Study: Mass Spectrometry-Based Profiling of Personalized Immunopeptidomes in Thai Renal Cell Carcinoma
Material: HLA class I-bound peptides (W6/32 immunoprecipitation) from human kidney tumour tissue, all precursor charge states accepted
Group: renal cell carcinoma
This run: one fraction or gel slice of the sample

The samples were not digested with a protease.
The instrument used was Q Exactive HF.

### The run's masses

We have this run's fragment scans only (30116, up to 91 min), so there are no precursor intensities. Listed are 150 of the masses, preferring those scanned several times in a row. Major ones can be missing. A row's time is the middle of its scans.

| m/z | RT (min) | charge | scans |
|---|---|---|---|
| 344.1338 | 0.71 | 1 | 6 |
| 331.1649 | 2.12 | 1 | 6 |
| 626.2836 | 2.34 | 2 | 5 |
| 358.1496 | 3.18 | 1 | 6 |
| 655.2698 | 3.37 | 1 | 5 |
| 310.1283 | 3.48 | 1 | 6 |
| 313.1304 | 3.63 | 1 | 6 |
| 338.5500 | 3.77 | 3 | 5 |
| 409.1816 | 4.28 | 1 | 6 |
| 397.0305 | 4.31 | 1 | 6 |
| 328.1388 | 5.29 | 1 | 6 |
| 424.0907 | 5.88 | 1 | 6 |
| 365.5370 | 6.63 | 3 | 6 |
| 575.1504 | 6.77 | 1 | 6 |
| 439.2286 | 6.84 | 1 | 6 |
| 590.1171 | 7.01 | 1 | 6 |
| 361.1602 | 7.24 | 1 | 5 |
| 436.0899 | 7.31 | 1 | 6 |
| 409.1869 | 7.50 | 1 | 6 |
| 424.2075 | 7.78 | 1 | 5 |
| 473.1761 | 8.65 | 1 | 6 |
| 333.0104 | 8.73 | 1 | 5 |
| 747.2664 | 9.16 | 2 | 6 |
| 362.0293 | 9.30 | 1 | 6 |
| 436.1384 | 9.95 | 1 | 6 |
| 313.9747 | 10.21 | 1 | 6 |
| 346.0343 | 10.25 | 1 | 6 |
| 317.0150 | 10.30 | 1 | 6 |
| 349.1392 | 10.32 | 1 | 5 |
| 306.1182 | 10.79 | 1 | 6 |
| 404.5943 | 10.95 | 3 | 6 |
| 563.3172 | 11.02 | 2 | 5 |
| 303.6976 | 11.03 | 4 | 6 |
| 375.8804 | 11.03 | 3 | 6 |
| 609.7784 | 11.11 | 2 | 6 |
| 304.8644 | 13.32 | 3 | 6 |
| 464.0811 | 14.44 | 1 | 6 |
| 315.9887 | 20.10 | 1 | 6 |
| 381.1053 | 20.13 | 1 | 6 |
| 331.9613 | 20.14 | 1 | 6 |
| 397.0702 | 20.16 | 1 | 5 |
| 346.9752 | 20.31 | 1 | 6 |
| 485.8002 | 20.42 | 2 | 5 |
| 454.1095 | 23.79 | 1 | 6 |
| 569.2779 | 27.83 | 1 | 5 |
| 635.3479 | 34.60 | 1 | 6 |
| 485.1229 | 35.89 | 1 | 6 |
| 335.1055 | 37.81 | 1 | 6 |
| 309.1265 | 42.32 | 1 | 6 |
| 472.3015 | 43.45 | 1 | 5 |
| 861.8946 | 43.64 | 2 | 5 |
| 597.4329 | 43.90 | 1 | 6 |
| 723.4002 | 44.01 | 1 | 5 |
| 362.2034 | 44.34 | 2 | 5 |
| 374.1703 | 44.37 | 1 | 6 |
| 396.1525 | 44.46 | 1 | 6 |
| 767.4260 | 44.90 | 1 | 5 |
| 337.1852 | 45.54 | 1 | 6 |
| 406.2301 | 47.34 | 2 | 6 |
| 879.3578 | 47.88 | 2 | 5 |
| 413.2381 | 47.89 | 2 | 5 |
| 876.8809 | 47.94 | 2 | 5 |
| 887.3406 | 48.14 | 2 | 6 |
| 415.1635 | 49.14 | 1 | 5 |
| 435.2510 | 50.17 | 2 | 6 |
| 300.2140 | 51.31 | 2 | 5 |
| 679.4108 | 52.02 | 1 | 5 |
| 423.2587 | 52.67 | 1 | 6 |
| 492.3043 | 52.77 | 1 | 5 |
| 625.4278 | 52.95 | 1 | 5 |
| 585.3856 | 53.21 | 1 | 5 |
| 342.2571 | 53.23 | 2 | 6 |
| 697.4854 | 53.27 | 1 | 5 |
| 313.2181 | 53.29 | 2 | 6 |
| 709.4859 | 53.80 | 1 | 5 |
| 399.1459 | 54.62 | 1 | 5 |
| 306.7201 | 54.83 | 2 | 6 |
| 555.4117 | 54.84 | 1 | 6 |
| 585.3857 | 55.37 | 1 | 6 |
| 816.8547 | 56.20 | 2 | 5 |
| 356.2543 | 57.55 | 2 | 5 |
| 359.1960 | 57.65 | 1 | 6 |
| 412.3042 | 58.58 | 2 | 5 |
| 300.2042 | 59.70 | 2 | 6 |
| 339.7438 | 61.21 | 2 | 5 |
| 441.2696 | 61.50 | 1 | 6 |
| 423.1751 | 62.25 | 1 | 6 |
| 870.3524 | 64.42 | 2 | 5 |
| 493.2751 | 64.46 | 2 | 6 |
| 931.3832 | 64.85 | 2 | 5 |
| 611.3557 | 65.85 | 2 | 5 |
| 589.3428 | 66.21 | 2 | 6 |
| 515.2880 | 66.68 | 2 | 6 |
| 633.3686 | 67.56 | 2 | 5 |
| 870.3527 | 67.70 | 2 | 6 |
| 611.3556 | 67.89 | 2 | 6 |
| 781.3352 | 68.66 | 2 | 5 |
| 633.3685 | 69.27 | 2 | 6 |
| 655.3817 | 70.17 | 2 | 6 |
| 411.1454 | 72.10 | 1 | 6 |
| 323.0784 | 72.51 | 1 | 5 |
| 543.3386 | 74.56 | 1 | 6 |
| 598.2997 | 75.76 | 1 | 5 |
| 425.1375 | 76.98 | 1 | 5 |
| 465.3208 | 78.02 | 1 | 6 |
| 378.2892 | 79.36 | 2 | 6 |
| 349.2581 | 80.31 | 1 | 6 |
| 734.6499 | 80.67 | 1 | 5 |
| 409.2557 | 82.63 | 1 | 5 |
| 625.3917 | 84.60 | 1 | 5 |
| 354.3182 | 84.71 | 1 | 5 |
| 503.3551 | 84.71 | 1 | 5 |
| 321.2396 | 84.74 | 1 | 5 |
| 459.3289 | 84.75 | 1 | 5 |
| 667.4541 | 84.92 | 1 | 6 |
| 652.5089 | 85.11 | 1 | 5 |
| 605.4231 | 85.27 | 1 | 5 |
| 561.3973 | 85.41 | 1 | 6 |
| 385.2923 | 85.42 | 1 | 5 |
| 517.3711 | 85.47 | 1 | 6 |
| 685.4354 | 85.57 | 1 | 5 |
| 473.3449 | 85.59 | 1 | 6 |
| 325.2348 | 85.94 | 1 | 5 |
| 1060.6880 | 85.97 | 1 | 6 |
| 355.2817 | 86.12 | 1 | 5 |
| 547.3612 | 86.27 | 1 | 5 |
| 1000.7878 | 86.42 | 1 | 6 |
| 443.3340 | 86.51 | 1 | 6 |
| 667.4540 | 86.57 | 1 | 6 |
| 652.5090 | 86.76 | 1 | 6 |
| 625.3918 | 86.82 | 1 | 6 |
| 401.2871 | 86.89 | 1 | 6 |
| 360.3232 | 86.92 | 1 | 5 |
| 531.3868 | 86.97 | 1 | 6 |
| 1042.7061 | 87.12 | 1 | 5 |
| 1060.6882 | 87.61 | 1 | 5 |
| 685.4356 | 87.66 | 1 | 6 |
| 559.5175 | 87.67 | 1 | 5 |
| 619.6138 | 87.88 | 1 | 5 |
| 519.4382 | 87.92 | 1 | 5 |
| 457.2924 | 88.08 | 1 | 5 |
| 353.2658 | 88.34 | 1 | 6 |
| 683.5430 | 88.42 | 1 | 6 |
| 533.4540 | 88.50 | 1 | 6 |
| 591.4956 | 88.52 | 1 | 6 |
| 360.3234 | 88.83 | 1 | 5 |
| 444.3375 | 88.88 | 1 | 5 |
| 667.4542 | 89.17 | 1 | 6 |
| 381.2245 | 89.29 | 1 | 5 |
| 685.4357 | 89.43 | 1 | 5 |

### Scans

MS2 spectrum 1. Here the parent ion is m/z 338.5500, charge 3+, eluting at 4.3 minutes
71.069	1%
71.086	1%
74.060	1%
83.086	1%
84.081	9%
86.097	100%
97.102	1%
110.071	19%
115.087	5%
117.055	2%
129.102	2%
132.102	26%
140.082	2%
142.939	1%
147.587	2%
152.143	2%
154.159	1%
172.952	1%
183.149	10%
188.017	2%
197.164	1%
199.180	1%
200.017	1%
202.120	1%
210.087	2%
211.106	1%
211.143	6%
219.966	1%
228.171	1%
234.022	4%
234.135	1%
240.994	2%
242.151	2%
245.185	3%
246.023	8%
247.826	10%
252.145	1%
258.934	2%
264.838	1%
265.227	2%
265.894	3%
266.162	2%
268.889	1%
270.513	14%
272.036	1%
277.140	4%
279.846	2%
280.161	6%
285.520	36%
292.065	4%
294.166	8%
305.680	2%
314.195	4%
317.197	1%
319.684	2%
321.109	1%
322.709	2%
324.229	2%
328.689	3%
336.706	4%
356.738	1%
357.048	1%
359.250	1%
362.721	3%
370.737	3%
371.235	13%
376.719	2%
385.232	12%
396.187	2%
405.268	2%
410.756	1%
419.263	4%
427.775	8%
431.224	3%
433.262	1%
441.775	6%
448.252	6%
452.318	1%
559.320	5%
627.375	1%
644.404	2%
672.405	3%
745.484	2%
Interpretation: HRHKPLLI
ID confidence: 0.98
Not ruled out: none
From: Plectin (PLEC, Q15149)
Annotation:
  86.10 imm. L/I
  132.10 y1
  110.07 imm. H
  385.23 b6^2
  183.15 internal-PL-CO
  84.08 imm. K-NH3
  294.17 b2
  211.14 internal-PL
  441.78 b7^2
  280.16 b4^2
  559.32 b4
  277.14 b2-NH3
  431.22 b3
  328.69 b5^2
  245.19 y2
  147.59 b2^2
  319.68 b5-H2O^2
  324.23 internal-PLL
  266.16 internal-HK
  376.72 b6-NH3^2
  433.26 b7-NH3^2

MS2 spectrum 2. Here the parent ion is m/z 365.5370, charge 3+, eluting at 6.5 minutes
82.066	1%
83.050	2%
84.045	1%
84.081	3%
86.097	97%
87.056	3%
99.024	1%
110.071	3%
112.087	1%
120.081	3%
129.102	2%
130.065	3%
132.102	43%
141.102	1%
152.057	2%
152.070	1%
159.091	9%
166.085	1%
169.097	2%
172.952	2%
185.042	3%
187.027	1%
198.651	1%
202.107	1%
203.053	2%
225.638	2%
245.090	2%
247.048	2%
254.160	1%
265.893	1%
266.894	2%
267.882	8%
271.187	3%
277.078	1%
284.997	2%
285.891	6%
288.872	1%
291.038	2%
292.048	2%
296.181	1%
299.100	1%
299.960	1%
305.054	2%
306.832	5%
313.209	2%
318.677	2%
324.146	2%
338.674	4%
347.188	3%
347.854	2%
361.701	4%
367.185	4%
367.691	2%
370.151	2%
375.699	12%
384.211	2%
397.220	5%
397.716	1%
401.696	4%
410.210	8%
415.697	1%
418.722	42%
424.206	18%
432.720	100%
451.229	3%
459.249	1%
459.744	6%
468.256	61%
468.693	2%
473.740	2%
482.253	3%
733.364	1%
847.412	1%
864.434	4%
Interpretation: RRHWGGNVL
ID confidence: 0.99
Not ruled out: none
From: Large ribosomal subunit protein eL8 (RPL7A, P62424)
Annotation:
  432.72 b7^2
  86.10 imm. L/I
  132.10 y1
  424.21 b7-NH3^2
  375.70 b6^2
  159.09 imm. W
  367.19 b6-NH3^2
  864.43 b7
  338.67 b5-NH3^2
  110.07 imm. H
  87.06 imm. N
  347.19 b5^2
  482.25 b8^2
  225.64 b3^2
  313.21 b2
  473.74 b8-NH3^2
  318.68 b4^2
  324.15 internal-HW
  112.09 imm. R-NH3
  733.36 b6-NH3
  847.41 b7-NH3
  296.18 b2-NH3

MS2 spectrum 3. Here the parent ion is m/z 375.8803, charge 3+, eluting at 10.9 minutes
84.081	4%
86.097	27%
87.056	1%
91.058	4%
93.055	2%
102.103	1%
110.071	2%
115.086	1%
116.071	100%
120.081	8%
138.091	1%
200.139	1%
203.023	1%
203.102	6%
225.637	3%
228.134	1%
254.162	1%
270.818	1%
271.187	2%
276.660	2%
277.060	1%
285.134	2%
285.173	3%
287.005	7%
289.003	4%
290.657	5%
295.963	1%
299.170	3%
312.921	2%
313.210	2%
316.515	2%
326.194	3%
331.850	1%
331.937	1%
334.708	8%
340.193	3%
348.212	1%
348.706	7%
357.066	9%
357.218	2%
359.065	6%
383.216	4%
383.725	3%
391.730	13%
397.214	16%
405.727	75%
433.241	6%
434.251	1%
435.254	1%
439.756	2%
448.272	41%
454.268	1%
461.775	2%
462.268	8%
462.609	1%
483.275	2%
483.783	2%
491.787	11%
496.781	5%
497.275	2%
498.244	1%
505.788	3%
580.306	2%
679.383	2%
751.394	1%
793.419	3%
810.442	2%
Interpretation: RRHFVNLSP
ID confidence: 0.99
Not ruled out: none
From: Scavenger receptor cysteine-rich type 1 protein M130 (CD163, Q86VB7)
Annotation:
  116.07 y1
  405.73 b6^2
  86.10 imm. L/I
  397.21 b6-NH3^2
  120.08 imm. F
  462.27 b7^2
  348.71 b5^2
  433.24 b3-NH3
  203.10 y2
  496.78 b8-H2O^2
  290.66 b4-NH3^2
  793.42 b6-NH3
  299.17 b4^2
  340.19 b5-NH3^2
  225.64 b3^2
  505.79 b8^2
  810.44 b6
  580.31 b4-NH3
  313.21 b2
  679.38 b5-NH3
  285.13 internal-HF
  497.28 b8-NH3^2
  110.07 imm. H
  498.24 internal-HFVN
  200.14 internal-NL-CO
  87.06 imm. N
  228.13 internal-NL

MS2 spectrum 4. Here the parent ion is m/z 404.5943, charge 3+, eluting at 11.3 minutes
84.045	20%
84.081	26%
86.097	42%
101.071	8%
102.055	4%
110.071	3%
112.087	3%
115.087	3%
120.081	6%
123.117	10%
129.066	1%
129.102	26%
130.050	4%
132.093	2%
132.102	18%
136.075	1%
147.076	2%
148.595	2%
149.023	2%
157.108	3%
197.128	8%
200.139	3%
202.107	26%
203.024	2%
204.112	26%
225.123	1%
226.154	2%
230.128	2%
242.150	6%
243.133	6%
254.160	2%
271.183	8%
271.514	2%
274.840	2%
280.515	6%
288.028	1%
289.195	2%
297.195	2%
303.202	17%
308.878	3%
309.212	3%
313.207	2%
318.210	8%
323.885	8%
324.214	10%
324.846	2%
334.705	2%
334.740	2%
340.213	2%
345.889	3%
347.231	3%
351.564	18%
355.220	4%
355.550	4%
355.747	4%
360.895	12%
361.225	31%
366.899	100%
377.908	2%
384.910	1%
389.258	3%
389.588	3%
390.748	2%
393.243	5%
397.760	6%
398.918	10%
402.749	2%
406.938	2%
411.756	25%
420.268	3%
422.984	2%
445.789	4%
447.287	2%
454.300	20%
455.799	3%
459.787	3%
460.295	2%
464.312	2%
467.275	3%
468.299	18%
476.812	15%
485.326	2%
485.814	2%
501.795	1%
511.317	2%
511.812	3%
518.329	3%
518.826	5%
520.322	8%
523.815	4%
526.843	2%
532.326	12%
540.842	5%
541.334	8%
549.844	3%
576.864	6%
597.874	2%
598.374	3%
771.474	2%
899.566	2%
Interpretation: RRKLRELQL
ID confidence: 0.50
Not ruled out: RRKIRELQL, 0.50
These differ only by I and L, which have the same mass.
From: Protein BEX3 (BEX3, Q00994) (or a close relative)
Annotation (best match):
  86.10 imm. L/I
  84.08 imm. K-NH3
  411.76 b6-NH3^2
  84.05 imm. E-H2O
  468.30 b7-NH3^2
  132.10 y1
  476.81 b7^2
  532.33 b8-NH3^2
  398.92 prec-NH3^3
  101.07 imm. Q
  243.13 y2-NH3
  242.15 y2-H2O
  540.84 b8^2
  355.75 b5^2
  102.06 imm. E
  347.23 b5-NH3^2
  420.27 b6^2
  157.11 b2^2
  112.09 imm. R-NH3
  771.47 y6
  899.57 y7
  313.21 b2
  148.60 b2-NH3^2

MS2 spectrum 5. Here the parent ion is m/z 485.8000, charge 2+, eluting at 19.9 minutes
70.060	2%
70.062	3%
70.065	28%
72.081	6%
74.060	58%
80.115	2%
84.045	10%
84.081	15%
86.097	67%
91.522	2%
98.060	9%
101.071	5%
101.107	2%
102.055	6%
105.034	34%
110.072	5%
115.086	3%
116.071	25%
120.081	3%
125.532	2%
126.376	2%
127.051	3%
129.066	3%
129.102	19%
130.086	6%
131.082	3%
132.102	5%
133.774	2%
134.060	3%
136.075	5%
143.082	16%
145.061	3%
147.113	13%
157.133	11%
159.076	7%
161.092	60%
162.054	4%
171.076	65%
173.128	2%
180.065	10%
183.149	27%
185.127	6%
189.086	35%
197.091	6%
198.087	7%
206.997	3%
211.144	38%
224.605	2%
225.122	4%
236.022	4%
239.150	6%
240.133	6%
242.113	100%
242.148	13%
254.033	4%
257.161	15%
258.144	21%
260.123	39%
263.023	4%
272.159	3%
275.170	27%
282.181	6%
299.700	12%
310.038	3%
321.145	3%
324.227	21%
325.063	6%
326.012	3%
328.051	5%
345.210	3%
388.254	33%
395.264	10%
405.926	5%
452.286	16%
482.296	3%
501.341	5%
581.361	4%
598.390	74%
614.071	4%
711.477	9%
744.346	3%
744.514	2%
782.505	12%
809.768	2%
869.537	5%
Interpretation: TSALPIIQK
ID confidence: 0.99
Not ruled out: none
From: Perilipin-2 (PLIN2, Q99541)
Annotation:
  242.11 b3-H2O
  598.39 y5
  86.10 imm. L/I
  171.08 b2-H2O
  161.09 a2
  74.06 a1
  260.12 b3
  211.14 internal-LP
  189.09 b2
  388.25 y3
  70.07 imm. P
  275.17 y2
  183.15 internal-LP-CO
  258.14 y2-NH3
  324.23 internal-LPI
  129.10 y1-H2O
  452.29 internal-PIIQ
  84.08 imm. K-NH3
  257.16 y2-H2O
  242.15 internal-IQ
  147.11 y1
  299.70 y5^2
  782.51 y7
  157.13 internal-AL-CO
  395.26 internal-ALPI
  84.05 imm. Q-NH3
  711.48 y6
  159.08 internal-SA
  282.18 internal-ALP
  185.13 internal-AL
  130.09 y1-NH3
  501.34 y4
  869.54 y8
  101.07 imm. Q
  581.36 y5-NH3
  131.08 internal-SA-CO
  272.16 internal-SAL
  101.11 imm. K

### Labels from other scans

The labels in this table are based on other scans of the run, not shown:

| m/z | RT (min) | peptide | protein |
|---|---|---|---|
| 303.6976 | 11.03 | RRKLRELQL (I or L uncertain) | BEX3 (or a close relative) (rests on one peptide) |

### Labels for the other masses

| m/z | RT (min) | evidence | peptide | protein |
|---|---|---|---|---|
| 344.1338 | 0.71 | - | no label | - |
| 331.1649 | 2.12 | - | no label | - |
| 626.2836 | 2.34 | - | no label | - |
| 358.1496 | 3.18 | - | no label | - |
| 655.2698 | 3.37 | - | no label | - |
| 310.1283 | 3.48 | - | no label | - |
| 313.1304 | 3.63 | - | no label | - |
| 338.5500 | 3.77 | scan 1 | HRHKPLLI | PLEC |
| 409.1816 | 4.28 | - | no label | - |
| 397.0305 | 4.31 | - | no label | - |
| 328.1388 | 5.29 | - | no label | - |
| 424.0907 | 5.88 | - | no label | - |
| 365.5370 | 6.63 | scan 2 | RRHWGGNVL | RPL7A |
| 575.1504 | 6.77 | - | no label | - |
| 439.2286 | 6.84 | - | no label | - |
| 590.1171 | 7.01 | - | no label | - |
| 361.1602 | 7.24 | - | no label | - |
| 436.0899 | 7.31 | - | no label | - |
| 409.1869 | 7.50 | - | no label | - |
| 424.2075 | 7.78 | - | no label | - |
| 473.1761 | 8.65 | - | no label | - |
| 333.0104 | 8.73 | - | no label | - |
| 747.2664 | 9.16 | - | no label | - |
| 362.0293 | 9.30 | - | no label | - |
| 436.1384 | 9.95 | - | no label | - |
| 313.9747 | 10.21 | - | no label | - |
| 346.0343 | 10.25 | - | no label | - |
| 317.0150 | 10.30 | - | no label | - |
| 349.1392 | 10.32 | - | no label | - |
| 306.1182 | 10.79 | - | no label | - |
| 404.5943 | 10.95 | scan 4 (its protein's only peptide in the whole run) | RRKLRELQL (I or L uncertain) | BEX3 (or a close relative) (rests on one peptide) |
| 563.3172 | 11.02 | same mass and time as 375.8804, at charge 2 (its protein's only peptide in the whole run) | RRHFVNLSP | CD163 (rests on one peptide) |
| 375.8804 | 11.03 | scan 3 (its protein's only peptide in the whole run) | RRHFVNLSP | CD163 (rests on one peptide) |
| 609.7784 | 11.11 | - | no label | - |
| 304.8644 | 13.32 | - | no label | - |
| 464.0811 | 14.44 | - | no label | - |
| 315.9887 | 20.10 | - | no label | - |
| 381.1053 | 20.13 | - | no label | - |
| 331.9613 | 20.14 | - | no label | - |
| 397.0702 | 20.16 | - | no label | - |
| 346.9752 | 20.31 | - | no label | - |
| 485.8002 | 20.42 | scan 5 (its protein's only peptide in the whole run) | TSALPIIQK | PLIN2 (rests on one peptide) |
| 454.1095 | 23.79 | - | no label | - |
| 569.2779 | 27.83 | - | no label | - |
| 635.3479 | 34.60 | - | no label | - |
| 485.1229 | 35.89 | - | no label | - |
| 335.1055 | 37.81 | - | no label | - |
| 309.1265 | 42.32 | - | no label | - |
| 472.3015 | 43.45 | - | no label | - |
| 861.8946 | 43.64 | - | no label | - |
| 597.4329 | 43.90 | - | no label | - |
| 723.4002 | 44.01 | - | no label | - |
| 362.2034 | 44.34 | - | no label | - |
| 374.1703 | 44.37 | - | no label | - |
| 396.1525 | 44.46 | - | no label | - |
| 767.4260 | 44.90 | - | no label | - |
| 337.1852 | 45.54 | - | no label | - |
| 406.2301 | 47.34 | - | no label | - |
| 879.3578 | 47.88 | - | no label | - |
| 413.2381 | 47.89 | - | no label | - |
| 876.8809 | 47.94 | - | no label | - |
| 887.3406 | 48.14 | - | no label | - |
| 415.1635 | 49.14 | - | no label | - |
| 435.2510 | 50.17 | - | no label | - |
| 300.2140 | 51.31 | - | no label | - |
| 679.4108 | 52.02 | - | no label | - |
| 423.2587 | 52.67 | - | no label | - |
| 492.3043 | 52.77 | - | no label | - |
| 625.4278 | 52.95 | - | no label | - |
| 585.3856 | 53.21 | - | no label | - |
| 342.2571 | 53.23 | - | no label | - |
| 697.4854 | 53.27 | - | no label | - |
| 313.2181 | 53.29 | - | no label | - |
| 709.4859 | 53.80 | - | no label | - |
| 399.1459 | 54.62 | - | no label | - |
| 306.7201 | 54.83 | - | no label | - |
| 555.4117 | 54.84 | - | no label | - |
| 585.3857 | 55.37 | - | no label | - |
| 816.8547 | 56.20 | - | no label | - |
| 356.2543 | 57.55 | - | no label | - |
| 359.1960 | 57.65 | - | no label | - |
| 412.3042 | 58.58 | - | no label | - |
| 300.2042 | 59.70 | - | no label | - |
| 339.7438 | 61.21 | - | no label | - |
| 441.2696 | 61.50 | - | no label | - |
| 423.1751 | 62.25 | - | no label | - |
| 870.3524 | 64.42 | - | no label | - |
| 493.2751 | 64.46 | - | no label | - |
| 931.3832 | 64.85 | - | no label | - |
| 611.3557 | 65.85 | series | likely an ethoxylated polymer, in a series 44.026 Da apart in neutral mass | - |
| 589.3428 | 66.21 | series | likely an ethoxylated polymer, in a series 44.026 Da apart in neutral mass | - |
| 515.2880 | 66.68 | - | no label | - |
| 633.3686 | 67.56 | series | likely an ethoxylated polymer, in a series 44.026 Da apart in neutral mass | - |
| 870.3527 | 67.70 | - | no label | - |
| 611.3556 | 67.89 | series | likely an ethoxylated polymer, in a series 44.026 Da apart in neutral mass | - |
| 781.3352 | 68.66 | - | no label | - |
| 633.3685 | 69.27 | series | likely an ethoxylated polymer, in a series 44.026 Da apart in neutral mass | - |
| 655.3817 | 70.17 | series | likely an ethoxylated polymer, in a series 44.026 Da apart in neutral mass | - |
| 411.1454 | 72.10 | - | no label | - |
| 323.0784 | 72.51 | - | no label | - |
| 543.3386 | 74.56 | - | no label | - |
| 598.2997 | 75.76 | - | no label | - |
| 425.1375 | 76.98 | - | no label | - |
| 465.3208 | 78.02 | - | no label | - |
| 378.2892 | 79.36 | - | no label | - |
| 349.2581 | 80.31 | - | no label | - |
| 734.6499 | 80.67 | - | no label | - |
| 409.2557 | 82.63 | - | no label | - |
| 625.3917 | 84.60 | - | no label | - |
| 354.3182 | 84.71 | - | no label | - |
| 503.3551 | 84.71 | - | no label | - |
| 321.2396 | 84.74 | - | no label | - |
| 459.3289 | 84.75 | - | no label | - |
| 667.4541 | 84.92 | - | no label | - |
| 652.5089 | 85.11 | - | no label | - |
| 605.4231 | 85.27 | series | likely an ethoxylated polymer, in a series 44.026 Da apart in neutral mass | - |
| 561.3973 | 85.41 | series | likely an ethoxylated polymer, in a series 44.026 Da apart in neutral mass | - |
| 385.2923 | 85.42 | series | likely an ethoxylated polymer, in a series 44.026 Da apart in neutral mass | - |
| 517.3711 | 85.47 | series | likely an ethoxylated polymer, in a series 44.026 Da apart in neutral mass | - |
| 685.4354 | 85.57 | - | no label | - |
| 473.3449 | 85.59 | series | likely an ethoxylated polymer, in a series 44.026 Da apart in neutral mass | - |
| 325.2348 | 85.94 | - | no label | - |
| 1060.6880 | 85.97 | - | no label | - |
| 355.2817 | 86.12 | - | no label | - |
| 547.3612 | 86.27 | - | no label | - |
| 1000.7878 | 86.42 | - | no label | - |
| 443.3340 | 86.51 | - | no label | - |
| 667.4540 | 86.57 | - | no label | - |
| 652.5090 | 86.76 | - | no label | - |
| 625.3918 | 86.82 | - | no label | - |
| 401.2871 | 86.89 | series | likely an ethoxylated polymer, in a series 44.026 Da apart in neutral mass | - |
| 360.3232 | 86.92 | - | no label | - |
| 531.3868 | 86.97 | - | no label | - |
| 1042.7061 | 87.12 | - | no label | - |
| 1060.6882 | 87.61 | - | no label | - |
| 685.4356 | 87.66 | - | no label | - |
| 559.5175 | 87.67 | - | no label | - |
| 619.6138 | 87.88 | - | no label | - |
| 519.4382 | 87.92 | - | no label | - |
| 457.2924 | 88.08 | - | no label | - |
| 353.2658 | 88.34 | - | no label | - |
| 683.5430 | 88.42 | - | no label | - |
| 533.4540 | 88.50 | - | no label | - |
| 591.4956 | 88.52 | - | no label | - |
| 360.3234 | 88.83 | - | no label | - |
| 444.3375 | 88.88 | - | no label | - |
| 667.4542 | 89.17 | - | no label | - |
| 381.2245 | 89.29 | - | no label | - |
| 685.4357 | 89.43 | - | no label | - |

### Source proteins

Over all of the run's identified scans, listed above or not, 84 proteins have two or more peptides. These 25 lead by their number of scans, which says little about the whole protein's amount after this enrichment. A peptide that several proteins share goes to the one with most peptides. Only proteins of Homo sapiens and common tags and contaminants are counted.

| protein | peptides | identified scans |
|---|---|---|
| Vimentin (VIM, P08670) | 8 | 22 |
| Myosin-9 (MYH9, P35579) | 5 | 6 |
| Histone H2A type 1-B/E (H2AC4, P04908) (or a close relative) | 4 | 6 |
| Basement membrane-specific heparan sulfate proteoglycan core protein (HSPG2, P98160) | 4 | 6 |
| Nesprin-2 (SYNE2, Q8WXH0) | 5 | 5 |
| Septin-2 (SEPTIN2, Q15019) | 4 | 5 |
| Spectrin beta chain, non-erythrocytic 1 (SPTBN1, Q01082) | 4 | 5 |
| Large ribosomal subunit protein eL8 (RPL7A, P62424) | 2 | 5 |
| Thioredoxin-interacting protein (TXNIP, Q9H3M7) | 2 | 5 |
| Large ribosomal subunit protein eL29 (RPL29, P47914) | 2 | 5 |
| Protein transport protein Sec23B (SEC23B, Q15437) | 2 | 5 |
| Clathrin heavy chain 1 (CLTC, Q00610) | 2 | 5 |
| Cytoplasmic dynein 1 heavy chain 1 (DYNC1H1, Q14204) | 4 | 4 |
| Fructose-bisphosphate aldolase A (ALDOA, P04075) | 4 | 4 |
| Gamma-interferon-inducible protein 16 (IFI16, Q16666) | 3 | 4 |
| Spectrin alpha chain, non-erythrocytic 1 (SPTAN1, Q13813) | 3 | 4 |
| Complement C3 (C3, Q2UVX4, Bos taurus), a common contaminant | 3 | 4 |
| Heat shock protein HSP 90-alpha (HSP90AA1, P07900) | 2 | 4 |
| NADH dehydrogenase [ubiquinone] 1 subunit C2 (NDUFC2, O95298) | 2 | 4 |
| Derlin-1 (DERL1, Q9BUN8) | 2 | 4 |
| DNA damage-binding protein 1 (DDB1, Q16531) | 3 | 3 |
| Histone H1.4 (H1-4, P10412) | 3 | 3 |
| Albumin (ALB, P02768) | 3 | 3 |
| Filamin-A (FLNA, P21333) | 3 | 3 |
| Prelamin-A/C (LMNA, P02545) | 3 | 3 |